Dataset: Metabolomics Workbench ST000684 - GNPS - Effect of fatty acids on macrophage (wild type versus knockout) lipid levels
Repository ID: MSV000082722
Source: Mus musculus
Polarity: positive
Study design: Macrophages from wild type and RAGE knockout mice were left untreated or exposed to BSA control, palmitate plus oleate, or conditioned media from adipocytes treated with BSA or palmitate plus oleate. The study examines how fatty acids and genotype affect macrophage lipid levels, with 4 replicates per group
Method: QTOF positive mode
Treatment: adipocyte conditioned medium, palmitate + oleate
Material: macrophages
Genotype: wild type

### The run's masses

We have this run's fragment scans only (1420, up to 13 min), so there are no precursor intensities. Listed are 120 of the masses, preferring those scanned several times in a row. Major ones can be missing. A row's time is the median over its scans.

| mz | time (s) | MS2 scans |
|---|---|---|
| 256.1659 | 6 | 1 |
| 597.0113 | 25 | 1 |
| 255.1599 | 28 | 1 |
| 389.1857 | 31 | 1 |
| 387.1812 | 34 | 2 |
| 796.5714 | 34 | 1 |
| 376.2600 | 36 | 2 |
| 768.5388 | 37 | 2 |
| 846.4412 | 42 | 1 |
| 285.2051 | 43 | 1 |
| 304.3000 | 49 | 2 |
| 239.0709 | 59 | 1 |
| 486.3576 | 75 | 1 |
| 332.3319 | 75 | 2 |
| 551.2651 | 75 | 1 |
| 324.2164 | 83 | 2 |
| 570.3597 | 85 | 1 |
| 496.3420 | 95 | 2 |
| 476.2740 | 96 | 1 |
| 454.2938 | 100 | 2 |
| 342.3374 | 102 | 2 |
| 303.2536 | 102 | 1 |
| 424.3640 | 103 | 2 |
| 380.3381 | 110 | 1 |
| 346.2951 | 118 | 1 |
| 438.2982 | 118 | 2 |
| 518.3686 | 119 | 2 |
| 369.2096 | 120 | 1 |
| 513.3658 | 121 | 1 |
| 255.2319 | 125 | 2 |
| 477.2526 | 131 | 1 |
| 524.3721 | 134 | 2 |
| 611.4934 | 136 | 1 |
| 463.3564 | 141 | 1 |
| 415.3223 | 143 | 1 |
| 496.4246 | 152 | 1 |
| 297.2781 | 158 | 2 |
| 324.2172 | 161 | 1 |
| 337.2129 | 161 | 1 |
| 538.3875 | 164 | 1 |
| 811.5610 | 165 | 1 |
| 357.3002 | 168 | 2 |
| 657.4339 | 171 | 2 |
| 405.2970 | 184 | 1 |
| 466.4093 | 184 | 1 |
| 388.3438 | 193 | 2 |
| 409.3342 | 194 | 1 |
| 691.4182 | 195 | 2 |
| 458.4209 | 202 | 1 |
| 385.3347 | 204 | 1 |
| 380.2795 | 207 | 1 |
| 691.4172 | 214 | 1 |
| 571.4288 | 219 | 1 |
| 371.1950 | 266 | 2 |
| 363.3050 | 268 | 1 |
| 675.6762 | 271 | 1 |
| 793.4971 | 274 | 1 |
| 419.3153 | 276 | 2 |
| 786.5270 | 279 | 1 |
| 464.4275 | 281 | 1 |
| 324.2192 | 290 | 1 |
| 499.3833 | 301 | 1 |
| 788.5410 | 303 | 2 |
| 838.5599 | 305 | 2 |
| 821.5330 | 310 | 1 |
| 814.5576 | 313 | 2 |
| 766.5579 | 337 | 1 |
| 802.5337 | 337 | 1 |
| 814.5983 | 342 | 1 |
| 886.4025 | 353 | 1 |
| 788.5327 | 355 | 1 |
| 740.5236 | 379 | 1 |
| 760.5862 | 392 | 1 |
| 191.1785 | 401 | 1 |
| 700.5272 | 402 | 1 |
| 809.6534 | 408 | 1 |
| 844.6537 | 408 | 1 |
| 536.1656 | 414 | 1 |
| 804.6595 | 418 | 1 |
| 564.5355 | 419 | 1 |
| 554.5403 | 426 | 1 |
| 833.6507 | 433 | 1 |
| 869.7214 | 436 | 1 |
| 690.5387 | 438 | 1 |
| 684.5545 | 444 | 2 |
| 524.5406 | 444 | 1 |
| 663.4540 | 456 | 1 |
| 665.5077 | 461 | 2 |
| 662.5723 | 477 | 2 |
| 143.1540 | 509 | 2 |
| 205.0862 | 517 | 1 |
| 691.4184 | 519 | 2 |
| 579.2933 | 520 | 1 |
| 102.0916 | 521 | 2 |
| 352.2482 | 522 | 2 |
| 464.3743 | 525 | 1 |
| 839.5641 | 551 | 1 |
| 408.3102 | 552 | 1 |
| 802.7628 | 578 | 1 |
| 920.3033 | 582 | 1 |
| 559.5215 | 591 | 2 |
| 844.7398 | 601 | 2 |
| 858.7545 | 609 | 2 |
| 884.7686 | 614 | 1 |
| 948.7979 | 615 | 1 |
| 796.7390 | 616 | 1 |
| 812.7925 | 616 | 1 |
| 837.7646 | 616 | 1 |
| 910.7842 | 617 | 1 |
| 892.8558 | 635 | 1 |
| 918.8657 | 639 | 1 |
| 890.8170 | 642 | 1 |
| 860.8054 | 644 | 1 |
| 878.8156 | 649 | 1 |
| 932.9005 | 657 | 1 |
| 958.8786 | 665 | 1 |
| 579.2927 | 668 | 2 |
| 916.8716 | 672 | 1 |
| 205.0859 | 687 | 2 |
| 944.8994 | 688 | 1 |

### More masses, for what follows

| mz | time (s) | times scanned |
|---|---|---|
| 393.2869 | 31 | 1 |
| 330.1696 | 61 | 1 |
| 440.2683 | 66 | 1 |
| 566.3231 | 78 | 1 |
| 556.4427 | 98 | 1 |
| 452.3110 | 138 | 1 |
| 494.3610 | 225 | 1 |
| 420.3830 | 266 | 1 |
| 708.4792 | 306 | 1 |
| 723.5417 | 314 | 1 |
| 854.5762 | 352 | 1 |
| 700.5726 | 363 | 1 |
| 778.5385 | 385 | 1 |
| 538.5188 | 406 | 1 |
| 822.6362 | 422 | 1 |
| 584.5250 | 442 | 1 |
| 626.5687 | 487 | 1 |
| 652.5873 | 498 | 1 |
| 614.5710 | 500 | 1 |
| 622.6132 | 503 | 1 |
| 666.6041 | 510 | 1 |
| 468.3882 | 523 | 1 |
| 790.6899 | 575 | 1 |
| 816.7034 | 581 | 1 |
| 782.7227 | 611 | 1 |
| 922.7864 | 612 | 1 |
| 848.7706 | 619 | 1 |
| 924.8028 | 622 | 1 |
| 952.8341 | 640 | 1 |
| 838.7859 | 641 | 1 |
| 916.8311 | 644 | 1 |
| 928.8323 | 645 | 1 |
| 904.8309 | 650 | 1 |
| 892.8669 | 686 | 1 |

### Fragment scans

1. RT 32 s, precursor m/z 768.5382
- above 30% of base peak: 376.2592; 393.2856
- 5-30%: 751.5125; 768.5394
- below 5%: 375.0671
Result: Tentatively CC(C)(C)C(=O)Nc1cc(NC(=O)C(C)(C)C)cc(NC(=O)C(C)(C)C)c1 (C21H33N3O3, [2M+NH4]+). Another ion of the same compound would help confirm this.
Fragment ions: 376.2592 = C21H34N3O3+ | 393.2856 = C21H37N4O3+ | 751.5125 = C42H67N6O6+ (loss of NH3) | 768.5394 = C42H70N7O6+ precursor

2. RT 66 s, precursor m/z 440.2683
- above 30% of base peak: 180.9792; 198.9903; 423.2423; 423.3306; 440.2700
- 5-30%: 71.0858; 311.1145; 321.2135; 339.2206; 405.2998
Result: Likely Docusate, CCCCC(CC)COC(=O)CC(C(=O)OCC(CC)CCCC)S(=O)(=O)O or a close isomer (C20H38O7S, [M+NH4]+). Likely class: Fatty Acyls.
Possible structures for C20H38O7S [M+NH4]+ (probability): Docusate, CCCCC(CC)COC(=O)CC(C(=O)OCC(CC)CCCC)S(=O)(=O)O, p=39% | 1,4-dioctoxy-1,4-dioxobutane-2-sulfonic acid, CCCCCCCCOC(=O)CC(C(=O)OCCCCCCCC)S(=O)(=O)O, p=19% | 1,4-bis(2-methylheptoxy)-1,4-dioxobutane-2-sulfonic acid, CCCCCC(C)COC(=O)CC(C(=O)OCC(C)CCCCC)S(=O)(=O)O, p=8% | 1,4-di(octan-3-yloxy)-1,4-dioxobutane-2-sulfonic acid, CCCCCC(CC)OC(=O)CC(C(=O)OC(CC)CCCCC)S(=O)(=O)O, p=6% | 1,4-di(octan-2-yloxy)-1,4-dioxobutane-2-sulfonic acid, CCCCCCC(C)OC(=O)CC(C(=O)OC(C)CCCCCC)S(=O)(=O)O, p=6% | not listed, p=22%
Fragment ions: 71.0858 = C5H11+ | 180.9792 = C4H5O6S+ | 198.9903 = C4H7O7S+ | 311.1145 = C12H23O7S+ (loss of C8H19N) | 339.2206 = C16H35O5S+ (loss of C4H7NO2) | 423.2423 = C20H39O7S+ (loss of NH3) | 440.2700 = C20H42NO7S+ precursor

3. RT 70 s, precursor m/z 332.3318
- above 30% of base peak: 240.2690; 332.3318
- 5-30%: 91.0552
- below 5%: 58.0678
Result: Benzyl-dimethyl-tetradecylammonium, CCCCCCCCCCCCCC[N+](C)(C)Cc1ccccc1 or a close isomer (C23H42N, [M]+). Likely class: Benzene and substituted derivatives.
Fragment ions: 240.2690 = C16H34N+ (loss of C7H8) | 332.3318 = C23H42N+ precursor

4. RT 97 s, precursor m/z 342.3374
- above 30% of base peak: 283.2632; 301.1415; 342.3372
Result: [M]+ of C21H44NO2; a weak lead is hexadecanoylcholine, CCCCCCCCCCCCCCCC(=O)OCC[N+](C)(C)C or something close to it. Likely class: Organonitrogen compounds.
Fragment ions: 283.2632 = C18H35O2+ (loss of C3H9N) | 342.3372 = C21H44NO2+ precursor

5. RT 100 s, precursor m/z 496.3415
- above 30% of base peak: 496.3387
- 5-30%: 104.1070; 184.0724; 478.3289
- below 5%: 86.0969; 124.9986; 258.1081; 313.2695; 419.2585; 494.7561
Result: Fragments are those of a lysophosphatidylcholine. Mass fits LPC 16:0, C24H50NO7P, as [M+H]+.
Fragment ions: 86.0969 = C5H12N+ | 104.1070 = C5H14NO+ | 184.0724 = C5H15NO4P+ | 478.3289 = C24H49NO6P+ (loss of H2O) | 496.3387 = C24H51NO7P+ precursor

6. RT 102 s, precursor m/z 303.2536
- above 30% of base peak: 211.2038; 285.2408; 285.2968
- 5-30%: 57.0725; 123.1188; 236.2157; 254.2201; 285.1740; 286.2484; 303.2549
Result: A weak lead: MG 14:0, C17H34O4, [M+H]+.

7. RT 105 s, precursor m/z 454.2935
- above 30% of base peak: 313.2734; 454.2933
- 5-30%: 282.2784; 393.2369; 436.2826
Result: Lipid: LPE 16:0 (C21H44NO7P, [M+H]+). Branching and the place of the chain on the backbone are not determined.
Fragment ions: 282.2784 = C18H36NO+ (loss of C3H9O6P) | 313.2734 = C19H37O3+ (loss of C2H8NO4P) | 436.2826 = C21H43NO6P+ (loss of H2O) | 454.2933 = C21H45NO7P+ precursor

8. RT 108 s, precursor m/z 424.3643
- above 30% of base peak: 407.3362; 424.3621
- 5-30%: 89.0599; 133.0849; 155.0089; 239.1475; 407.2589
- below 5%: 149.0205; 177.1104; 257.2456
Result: Laureth-5, CCCCCCCCCCCCOCCOCCOCCOCCOCCO or a close isomer (C22H46O6, [M+NH4]+).
Possible structures for C22H46O6 [M+NH4]+ (probability): Laureth-5, CCCCCCCCCCCCOCCOCCOCCOCCOCCO, p=44% | CCCCCCCCCCC(C)OCCOCCOCCOCCOCCO, p=4% | not listed, p=52%
Fragment ions: 239.1475 = C10H23O6+ (loss of C12H27N) | 407.3362 = C22H47O6+ (loss of NH3) | 424.3621 = C22H50NO6+ precursor

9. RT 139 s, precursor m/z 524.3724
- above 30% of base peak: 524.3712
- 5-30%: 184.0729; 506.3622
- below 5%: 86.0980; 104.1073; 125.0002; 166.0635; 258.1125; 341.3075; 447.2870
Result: [M+H]+ of LPC 18:0, C26H54NO7P (rule-based lipid annotation).
Fragment ions: 104.1073 = C5H14NO+ | 125.0002 = C2H6O4P+ | 184.0729 = C5H15NO4P+ | 506.3622 = C26H53NO6P+ (loss of H2O) | 524.3712 = C26H55NO7P+ precursor

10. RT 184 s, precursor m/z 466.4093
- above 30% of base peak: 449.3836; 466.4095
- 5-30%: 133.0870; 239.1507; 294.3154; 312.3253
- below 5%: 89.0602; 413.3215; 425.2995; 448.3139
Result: [M+NH4]+ of C25H52O6; a weak lead is CCCCCCCCCCCCCCCOCCOCCOCCOCCOCCO or something close to it. This scan alone may not settle the call.
Fragment ions: 449.3836 = C25H53O6+ (loss of NH3) | 466.4095 = C25H56NO6+ precursor

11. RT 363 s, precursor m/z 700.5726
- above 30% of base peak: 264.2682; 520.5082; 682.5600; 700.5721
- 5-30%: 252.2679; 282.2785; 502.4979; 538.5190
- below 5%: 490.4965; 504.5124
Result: The fragments point to hexosylceramide: HexCer 18:1;O2/16:0, C40H77NO8, [M+H]+. Double-bond positions are not determined.
Fragment ions: 252.2679 = C17H34N+ | 264.2682 = C18H34N+ | 282.2785 = C18H36NO+ | 502.4979 = C34H64NO+ (loss of C6H14O7) | 504.5124 = C34H66NO+ (loss of C6H12O7) | 520.5082 = C34H66NO2+ (loss of C6H12O6) | 538.5190 = C34H68NO3+ (loss of C6H10O5) | 682.5600 = C40H76NO7+ (loss of H2O) | 700.5721 = C40H78NO8+ precursor

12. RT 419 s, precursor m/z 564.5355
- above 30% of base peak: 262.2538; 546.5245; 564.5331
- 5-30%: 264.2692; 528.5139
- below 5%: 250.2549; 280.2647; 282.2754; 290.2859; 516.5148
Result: A weak lead: Cer 36:2;O2, C36H69NO3, [M+H]+.
Fragment ions: 262.2538 = C18H32N+ | 264.2692 = C18H34N+ | 280.2647 = C18H34NO+ | 528.5139 = C36H66NO+ (loss of 2 H2O) | 546.5245 = C36H68NO2+ (loss of H2O) | 564.5331 = C36H70NO3+ precursor

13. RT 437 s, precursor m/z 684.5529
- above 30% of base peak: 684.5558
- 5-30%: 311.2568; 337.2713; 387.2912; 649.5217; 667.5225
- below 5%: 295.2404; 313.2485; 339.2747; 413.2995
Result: diacylglycerol; DG 40:7; C43H70O5; [M+NH4]+. Only the total of carbons and double bonds is known.
Fragment ions: 295.2404 = C22H31+ | 311.2568 = C19H35O3+ | 387.2912 = C25H39O3+ | 649.5217 = C43H69O4+ (loss of H2O + NH3) | 684.5558 = C43H74NO5+ precursor

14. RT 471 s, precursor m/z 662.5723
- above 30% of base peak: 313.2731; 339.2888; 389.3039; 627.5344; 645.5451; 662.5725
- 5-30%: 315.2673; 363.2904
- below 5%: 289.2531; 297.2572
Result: Lipid: DG 38:4 (C41H72O5, [M+NH4]+). Only the total of carbons and double bonds is known.
Fragment ions: 289.2531 = C20H33O+ | 297.2572 = C22H33+ | 313.2731 = C19H37O3+ | 315.2673 = C22H35O+ | 339.2888 = C21H39O3+ | 363.2904 = C23H39O3+ | 389.3039 = C25H41O3+ | 627.5344 = C41H71O4+ (loss of H2O + NH3) | 645.5451 = C41H73O5+ (loss of NH3) | 662.5725 = C41H76NO5+ precursor

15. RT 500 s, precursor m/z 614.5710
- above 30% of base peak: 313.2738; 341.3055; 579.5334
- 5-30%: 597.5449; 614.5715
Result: Fragments are those of a diacylglycerol. Mass fits DG 16:0_18:0, C37H72O5, as [M+NH4]+. The spectrum gives chain length, not branching or attachment site.
Fragment ions: 313.2738 = C19H37O3+ | 341.3055 = C21H41O3+ | 579.5334 = C37H71O4+ (loss of H2O + NH3) | 597.5449 = C37H73O5+ (loss of NH3) | 614.5715 = C37H76NO5+ precursor

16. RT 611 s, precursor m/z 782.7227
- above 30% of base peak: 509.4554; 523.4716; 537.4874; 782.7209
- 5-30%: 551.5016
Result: Lipid: TG 45:0 (C48H92O6, [M+NH4]+). Only the total of carbons and double bonds is known.
Fragment ions: 509.4554 = C32H61O4+ | 523.4716 = C33H63O4+ | 537.4874 = C34H65O4+ | 551.5016 = C35H67O4+ | 782.7209 = C48H96NO6+ precursor

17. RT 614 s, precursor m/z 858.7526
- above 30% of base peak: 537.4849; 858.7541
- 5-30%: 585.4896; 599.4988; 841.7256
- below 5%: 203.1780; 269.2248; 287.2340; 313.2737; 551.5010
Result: [M+NH4]+ of TG 51:4, C54H96O6 (rule-based lipid annotation).
Fragment ions: 203.1780 = C15H23+ | 269.2248 = C20H29+ | 313.2737 = C19H37O3+ | 537.4849 = C34H65O4+ | 551.5010 = C35H67O4+ | 585.4896 = C38H65O4+ | 841.7256 = C54H97O6+ (loss of NH3) | 858.7541 = C54H100NO6+ precursor

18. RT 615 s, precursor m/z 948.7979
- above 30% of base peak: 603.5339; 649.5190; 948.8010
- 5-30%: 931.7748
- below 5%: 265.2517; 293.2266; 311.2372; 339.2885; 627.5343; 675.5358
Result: triacylglycerol; TG 58:8; C61H102O6; [M+NH4]+.
Fragment ions: 311.2372 = C22H31O+ | 339.2885 = C21H39O3+ | 603.5339 = C39H71O4+ | 627.5343 = C41H71O4+ | 649.5190 = C43H69O4+ | 931.7748 = C61H103O6+ (loss of NH3) | 948.8010 = C61H106NO6+ precursor

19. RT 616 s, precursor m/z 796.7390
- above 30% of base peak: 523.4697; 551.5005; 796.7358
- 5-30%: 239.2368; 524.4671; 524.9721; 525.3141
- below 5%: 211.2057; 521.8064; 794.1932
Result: Lipid: TG 46:0 (C49H94O6, [M+NH4]+).
Fragment ions: 211.2057 = C14H27O+ | 239.2368 = C16H31O+ | 523.4697 = C33H63O4+ | 524.4671 = C32H62NO4+ | 551.5005 = C35H67O4+ | 796.7358 = C49H98NO6+ precursor

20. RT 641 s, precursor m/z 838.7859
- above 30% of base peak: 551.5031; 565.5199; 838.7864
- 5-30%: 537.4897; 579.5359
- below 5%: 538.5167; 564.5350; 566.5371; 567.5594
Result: Level 3: TG 49:0 | C52H100O6 | [M+NH4]+.
Fragment ions: 537.4897 = C34H65O4+ | 551.5031 = C35H67O4+ | 565.5199 = C36H69O4+ | 579.5359 = C37H71O4+ | 838.7864 = C52H104NO6+ precursor

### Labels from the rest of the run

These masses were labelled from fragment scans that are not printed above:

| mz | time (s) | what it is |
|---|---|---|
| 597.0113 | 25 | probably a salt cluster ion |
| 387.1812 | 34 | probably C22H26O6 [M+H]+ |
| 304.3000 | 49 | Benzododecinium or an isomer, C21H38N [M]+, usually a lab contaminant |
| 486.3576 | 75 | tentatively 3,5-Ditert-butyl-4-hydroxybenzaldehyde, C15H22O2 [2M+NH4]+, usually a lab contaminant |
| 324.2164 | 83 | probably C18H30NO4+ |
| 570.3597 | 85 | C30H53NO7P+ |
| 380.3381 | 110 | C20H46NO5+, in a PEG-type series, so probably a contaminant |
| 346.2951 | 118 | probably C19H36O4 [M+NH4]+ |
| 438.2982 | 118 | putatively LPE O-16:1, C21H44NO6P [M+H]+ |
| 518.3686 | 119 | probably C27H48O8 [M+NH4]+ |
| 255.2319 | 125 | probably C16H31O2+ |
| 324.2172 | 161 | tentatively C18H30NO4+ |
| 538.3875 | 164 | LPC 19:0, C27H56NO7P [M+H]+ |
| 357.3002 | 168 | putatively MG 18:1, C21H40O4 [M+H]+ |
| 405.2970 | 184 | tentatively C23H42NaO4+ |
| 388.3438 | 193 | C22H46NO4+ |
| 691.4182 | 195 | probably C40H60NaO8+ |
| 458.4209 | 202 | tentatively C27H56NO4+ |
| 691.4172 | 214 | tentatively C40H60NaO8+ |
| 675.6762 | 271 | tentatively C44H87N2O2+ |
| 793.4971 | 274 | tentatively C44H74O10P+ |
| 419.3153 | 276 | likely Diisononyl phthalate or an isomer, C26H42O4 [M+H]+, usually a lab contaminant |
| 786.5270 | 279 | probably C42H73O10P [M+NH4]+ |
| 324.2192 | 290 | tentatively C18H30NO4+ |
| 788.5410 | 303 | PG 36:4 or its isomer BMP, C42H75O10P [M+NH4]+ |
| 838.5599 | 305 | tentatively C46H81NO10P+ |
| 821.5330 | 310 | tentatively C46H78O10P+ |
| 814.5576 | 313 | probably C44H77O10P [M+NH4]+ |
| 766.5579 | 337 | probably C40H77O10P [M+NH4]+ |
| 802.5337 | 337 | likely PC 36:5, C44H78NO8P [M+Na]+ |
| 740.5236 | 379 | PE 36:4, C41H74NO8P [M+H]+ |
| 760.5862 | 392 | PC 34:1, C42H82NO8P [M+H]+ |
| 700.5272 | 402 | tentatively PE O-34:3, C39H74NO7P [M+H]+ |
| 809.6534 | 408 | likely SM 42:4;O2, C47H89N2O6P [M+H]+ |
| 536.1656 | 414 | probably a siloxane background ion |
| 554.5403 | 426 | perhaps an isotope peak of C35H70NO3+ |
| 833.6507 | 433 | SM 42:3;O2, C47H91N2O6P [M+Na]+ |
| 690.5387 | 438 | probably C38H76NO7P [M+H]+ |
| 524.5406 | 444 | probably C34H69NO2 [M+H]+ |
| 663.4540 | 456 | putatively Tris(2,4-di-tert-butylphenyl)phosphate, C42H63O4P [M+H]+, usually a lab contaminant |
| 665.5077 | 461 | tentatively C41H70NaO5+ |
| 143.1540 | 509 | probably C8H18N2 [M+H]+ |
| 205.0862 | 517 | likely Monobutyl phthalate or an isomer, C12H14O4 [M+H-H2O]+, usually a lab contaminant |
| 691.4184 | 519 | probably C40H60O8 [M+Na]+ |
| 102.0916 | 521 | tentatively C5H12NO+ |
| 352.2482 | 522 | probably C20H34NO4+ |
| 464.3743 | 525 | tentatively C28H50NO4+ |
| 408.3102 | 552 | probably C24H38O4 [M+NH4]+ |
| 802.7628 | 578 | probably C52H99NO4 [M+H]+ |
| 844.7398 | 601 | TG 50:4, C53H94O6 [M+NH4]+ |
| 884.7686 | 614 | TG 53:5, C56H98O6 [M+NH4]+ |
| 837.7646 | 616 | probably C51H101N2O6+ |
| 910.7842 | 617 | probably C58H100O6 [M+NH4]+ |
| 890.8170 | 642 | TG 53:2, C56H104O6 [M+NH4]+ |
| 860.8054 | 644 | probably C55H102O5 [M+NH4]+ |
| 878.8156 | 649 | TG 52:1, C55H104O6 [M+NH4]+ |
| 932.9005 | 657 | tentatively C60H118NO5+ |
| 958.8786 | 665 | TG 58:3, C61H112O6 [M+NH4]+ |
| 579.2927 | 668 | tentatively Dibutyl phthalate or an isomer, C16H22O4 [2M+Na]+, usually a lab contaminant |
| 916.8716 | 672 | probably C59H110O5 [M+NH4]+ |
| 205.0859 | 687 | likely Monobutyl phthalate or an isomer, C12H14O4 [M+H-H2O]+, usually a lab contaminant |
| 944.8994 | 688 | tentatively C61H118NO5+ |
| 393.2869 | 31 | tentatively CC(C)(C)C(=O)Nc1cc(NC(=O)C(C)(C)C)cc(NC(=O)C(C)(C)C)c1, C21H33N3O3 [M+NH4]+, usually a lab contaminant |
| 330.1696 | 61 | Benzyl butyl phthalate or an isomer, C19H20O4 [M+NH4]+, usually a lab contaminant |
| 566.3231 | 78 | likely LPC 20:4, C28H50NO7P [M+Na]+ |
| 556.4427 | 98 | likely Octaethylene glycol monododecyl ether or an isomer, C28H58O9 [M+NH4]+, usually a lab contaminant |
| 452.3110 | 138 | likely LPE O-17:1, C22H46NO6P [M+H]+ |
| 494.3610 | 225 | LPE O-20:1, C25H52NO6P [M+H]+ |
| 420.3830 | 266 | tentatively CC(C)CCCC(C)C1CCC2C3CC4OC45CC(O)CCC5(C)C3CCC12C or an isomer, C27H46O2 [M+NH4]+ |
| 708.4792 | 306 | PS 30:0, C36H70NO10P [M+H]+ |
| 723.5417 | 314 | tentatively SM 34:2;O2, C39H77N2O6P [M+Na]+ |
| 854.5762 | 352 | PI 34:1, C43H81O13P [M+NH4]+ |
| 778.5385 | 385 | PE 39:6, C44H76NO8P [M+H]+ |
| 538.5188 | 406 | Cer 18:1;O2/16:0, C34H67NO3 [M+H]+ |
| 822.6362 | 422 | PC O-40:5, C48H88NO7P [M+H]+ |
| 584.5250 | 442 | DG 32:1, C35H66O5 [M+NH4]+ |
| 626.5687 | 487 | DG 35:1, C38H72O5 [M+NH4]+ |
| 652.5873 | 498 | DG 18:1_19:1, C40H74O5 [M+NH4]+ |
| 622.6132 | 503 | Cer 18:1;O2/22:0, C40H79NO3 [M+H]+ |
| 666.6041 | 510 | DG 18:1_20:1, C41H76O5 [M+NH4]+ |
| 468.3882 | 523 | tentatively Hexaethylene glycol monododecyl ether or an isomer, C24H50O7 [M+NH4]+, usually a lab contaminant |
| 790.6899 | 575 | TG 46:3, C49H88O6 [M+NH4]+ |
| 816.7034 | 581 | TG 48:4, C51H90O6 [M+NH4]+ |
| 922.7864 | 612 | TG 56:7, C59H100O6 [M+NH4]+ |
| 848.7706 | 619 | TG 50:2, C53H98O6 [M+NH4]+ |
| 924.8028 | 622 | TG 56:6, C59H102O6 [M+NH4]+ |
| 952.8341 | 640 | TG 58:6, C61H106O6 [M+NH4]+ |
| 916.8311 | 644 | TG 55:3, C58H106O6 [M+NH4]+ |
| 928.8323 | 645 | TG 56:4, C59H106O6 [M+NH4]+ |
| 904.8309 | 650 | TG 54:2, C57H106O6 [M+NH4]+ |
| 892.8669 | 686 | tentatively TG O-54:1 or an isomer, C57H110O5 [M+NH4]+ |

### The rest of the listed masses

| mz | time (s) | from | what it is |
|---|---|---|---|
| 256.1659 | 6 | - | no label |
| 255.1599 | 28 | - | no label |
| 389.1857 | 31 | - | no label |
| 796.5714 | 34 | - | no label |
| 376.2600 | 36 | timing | probably [M+H]+ of the molecule that gives 393.2869 (C21H33N3O3), usually a lab contaminant |
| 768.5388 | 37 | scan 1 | tentatively CC(C)(C)C(=O)Nc1cc(NC(=O)C(C)(C)C)cc(NC(=O)C(C)(C)C)c1, C21H33N3O3 [2M+NH4]+, usually a lab contaminant |
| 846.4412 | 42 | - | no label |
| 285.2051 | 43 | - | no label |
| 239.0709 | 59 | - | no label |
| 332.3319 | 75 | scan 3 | Benzyl-dimethyl-tetradecylammonium or an isomer, C23H42N [M]+, usually a lab contaminant |
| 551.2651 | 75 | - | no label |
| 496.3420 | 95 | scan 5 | LPC 16:0, C24H50NO7P [M+H]+ |
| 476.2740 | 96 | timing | probably [M+Na]+ of the molecule that gives 454.2938 (LPE 16:0) |
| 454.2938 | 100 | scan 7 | LPE 16:0, C21H44NO7P [M+H]+ |
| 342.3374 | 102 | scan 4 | tentatively hexadecanoylcholine or an isomer, C21H44NO2 [M]+ |
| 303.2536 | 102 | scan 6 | tentatively MG 14:0, C17H34O4 [M+H]+ |
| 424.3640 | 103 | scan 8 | Laureth-5 or an isomer, C22H46O6 [M+NH4]+, usually a lab contaminant |
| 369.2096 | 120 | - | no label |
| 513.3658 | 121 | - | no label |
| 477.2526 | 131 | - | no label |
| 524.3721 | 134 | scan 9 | LPC 18:0, C26H54NO7P [M+H]+ |
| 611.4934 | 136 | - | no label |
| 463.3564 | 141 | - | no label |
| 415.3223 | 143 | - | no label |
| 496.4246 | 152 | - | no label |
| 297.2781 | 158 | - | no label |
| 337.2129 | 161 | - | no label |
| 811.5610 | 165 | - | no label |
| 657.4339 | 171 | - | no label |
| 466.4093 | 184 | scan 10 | tentatively CCCCCCCCCCCCCCCOCCOCCOCCOCCOCCO or an isomer, C25H52O6 [M+NH4]+, usually a lab contaminant |
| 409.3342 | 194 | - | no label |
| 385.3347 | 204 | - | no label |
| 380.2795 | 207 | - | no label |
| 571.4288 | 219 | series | likely a PEG-type polymer or detergent, one of a series 44.026 Da apart in neutral mass |
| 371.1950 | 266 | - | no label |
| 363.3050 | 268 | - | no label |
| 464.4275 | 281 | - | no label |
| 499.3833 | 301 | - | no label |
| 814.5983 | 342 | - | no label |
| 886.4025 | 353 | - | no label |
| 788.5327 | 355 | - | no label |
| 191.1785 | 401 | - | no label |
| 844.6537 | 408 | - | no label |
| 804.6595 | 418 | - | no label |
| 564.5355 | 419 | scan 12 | tentatively Cer 36:2;O2, C36H69NO3 [M+H]+ |
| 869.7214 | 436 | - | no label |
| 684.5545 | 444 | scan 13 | DG 40:7, C43H70O5 [M+NH4]+ |
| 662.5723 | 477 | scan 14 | DG 38:4, C41H72O5 [M+NH4]+ |
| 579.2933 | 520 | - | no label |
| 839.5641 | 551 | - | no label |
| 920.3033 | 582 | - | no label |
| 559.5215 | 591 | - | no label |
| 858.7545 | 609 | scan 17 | TG 51:4, C54H96O6 [M+NH4]+ |
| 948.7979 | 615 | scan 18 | TG 58:8, C61H102O6 [M+NH4]+ |
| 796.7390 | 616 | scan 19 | TG 46:0, C49H94O6 [M+NH4]+ |
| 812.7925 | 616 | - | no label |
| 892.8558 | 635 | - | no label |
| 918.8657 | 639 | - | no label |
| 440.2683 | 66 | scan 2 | likely Docusate or an isomer, C20H38O7S [M+NH4]+, usually a lab contaminant |
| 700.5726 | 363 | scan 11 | HexCer 18:1;O2/16:0, C40H77NO8 [M+H]+ |
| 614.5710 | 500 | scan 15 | DG 16:0_18:0, C37H72O5 [M+NH4]+ |
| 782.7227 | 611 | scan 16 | TG 45:0, C48H92O6 [M+NH4]+ |
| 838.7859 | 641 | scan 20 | TG 49:0, C52H100O6 [M+NH4]+ |

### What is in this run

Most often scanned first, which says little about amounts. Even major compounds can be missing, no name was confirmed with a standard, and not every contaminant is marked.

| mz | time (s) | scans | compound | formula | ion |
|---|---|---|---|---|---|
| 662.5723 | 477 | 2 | DG 38:4 | C41H72O5 | [M+NH4]+ |
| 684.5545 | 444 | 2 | DG 40:7 | C43H70O5 | [M+NH4]+ |
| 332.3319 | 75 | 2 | Benzyl-dimethyl-tetradecylammonium or an isomer, usually a lab contaminant | C23H42N | [M]+ |
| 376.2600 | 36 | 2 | tentatively CC(C)(C)C(=O)Nc1cc(NC(=O)C(C)(C)C)cc(NC(=O)C(C)(C)C)c1, usually a lab contaminant | C21H33N3O3 | probably [M+H]+ |
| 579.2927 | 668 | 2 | tentatively Dibutyl phthalate or an isomer, usually a lab contaminant | C16H22O4 | [2M+Na]+ |
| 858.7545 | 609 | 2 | TG 51:4 | C54H96O6 | [M+NH4]+ |
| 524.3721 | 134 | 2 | LPC 18:0 | C26H54NO7P | [M+H]+ |
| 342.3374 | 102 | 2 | tentatively hexadecanoylcholine or an isomer | C21H44NO2 | [M]+ |
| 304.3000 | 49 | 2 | Benzododecinium or an isomer, usually a lab contaminant | C21H38N | [M]+ |
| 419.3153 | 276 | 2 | likely Diisononyl phthalate or an isomer, usually a lab contaminant | C26H42O4 | [M+H]+ |
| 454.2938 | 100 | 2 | LPE 16:0 | C21H44NO7P | [M+H]+ |
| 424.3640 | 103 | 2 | Laureth-5 or an isomer, usually a lab contaminant | C22H46O6 | [M+NH4]+ |
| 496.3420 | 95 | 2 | LPC 16:0 | C24H50NO7P | [M+H]+ |
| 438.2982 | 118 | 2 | putatively LPE O-16:1 | C21H44NO6P | [M+H]+ |
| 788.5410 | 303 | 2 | PG 36:4 or its isomer BMP | C42H75O10P | [M+NH4]+ |
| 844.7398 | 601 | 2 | TG 50:4 | C53H94O6 | [M+NH4]+ |
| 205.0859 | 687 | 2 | likely Monobutyl phthalate or an isomer, usually a lab contaminant | C12H14O4 | [M+H-H2O]+ |
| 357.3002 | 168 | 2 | putatively MG 18:1 | C21H40O4 | [M+H]+ |
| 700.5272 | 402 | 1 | tentatively PE O-34:3 | C39H74NO7P | [M+H]+ |
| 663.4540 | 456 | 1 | putatively Tris(2,4-di-tert-butylphenyl)phosphate, usually a lab contaminant | C42H63O4P | [M+H]+ |
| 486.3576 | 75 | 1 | tentatively 3,5-Ditert-butyl-4-hydroxybenzaldehyde, usually a lab contaminant | C15H22O2 | [2M+NH4]+ |
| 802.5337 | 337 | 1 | likely PC 36:5 | C44H78NO8P | [M+Na]+ |
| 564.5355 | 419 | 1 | tentatively Cer 36:2;O2 | C36H69NO3 | [M+H]+ |
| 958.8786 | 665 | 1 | TG 58:3 | C61H112O6 | [M+NH4]+ |
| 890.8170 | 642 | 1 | TG 53:2 | C56H104O6 | [M+NH4]+ |
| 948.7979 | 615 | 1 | TG 58:8 | C61H102O6 | [M+NH4]+ |
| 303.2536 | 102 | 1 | tentatively MG 14:0 | C17H34O4 | [M+H]+ |
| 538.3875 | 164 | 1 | LPC 19:0 | C27H56NO7P | [M+H]+ |
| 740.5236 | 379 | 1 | PE 36:4 | C41H74NO8P | [M+H]+ |
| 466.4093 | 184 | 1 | tentatively CCCCCCCCCCCCCCCOCCOCCOCCOCCOCCO or an isomer, usually a lab contaminant | C25H52O6 | [M+NH4]+ |
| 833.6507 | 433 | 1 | SM 42:3;O2 | C47H91N2O6P | [M+Na]+ |
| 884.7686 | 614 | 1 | TG 53:5 | C56H98O6 | [M+NH4]+ |
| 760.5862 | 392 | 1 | PC 34:1 | C42H82NO8P | [M+H]+ |
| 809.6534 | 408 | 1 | likely SM 42:4;O2 | C47H89N2O6P | [M+H]+ |
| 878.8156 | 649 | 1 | TG 52:1 | C55H104O6 | [M+NH4]+ |
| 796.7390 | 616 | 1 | TG 46:0 | C49H94O6 | [M+NH4]+ |
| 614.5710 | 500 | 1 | DG 16:0_18:0 | C37H72O5 | [M+NH4]+ |
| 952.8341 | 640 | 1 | TG 58:6 | C61H106O6 | [M+NH4]+ |
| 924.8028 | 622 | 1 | TG 56:6 | C59H102O6 | [M+NH4]+ |
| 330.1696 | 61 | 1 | Benzyl butyl phthalate or an isomer, usually a lab contaminant | C19H20O4 | [M+NH4]+ |
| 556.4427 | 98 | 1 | likely Octaethylene glycol monododecyl ether or an isomer, usually a lab contaminant | C28H58O9 | [M+NH4]+ |
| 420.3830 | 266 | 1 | tentatively CC(C)CCCC(C)C1CCC2C3CC4OC45CC(O)CCC5(C)C3CCC12C or an isomer | C27H46O2 | [M+NH4]+ |
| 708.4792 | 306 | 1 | PS 30:0 | C36H70NO10P | [M+H]+ |
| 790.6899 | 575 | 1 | TG 46:3 | C49H88O6 | [M+NH4]+ |
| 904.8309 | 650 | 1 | TG 54:2 | C57H106O6 | [M+NH4]+ |
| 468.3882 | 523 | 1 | tentatively Hexaethylene glycol monododecyl ether or an isomer, usually a lab contaminant | C24H50O7 | [M+NH4]+ |
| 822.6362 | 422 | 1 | PC O-40:5 | C48H88NO7P | [M+H]+ |
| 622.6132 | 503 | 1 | Cer 18:1;O2/22:0 | C40H79NO3 | [M+H]+ |
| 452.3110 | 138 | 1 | likely LPE O-17:1 | C22H46NO6P | [M+H]+ |
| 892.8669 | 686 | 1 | tentatively TG O-54:1 or an isomer | C57H110O5 | [M+NH4]+ |
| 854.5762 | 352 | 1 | PI 34:1 | C43H81O13P | [M+NH4]+ |
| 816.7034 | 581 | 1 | TG 48:4 | C51H90O6 | [M+NH4]+ |
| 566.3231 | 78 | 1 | likely LPC 20:4 | C28H50NO7P | [M+Na]+ |
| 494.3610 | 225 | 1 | LPE O-20:1 | C25H52NO6P | [M+H]+ |
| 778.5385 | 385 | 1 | PE 39:6 | C44H76NO8P | [M+H]+ |
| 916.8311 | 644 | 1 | TG 55:3 | C58H106O6 | [M+NH4]+ |
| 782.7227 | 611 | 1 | TG 45:0 | C48H92O6 | [M+NH4]+ |
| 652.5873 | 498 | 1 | DG 18:1_19:1 | C40H74O5 | [M+NH4]+ |
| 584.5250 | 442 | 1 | DG 32:1 | C35H66O5 | [M+NH4]+ |
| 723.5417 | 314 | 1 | tentatively SM 34:2;O2 | C39H77N2O6P | [M+Na]+ |
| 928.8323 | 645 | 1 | TG 56:4 | C59H106O6 | [M+NH4]+ |
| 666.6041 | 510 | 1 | DG 18:1_20:1 | C41H76O5 | [M+NH4]+ |
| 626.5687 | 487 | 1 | DG 35:1 | C38H72O5 | [M+NH4]+ |
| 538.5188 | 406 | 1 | Cer 18:1;O2/16:0 | C34H67NO3 | [M+H]+ |
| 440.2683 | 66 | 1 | likely Docusate or an isomer, usually a lab contaminant | C20H38O7S | [M+NH4]+ |
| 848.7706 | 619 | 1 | TG 50:2 | C53H98O6 | [M+NH4]+ |
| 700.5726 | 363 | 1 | HexCer 18:1;O2/16:0 | C40H77NO8 | [M+H]+ |
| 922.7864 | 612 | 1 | TG 56:7 | C59H100O6 | [M+NH4]+ |
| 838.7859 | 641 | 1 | TG 49:0 | C52H100O6 | [M+NH4]+ |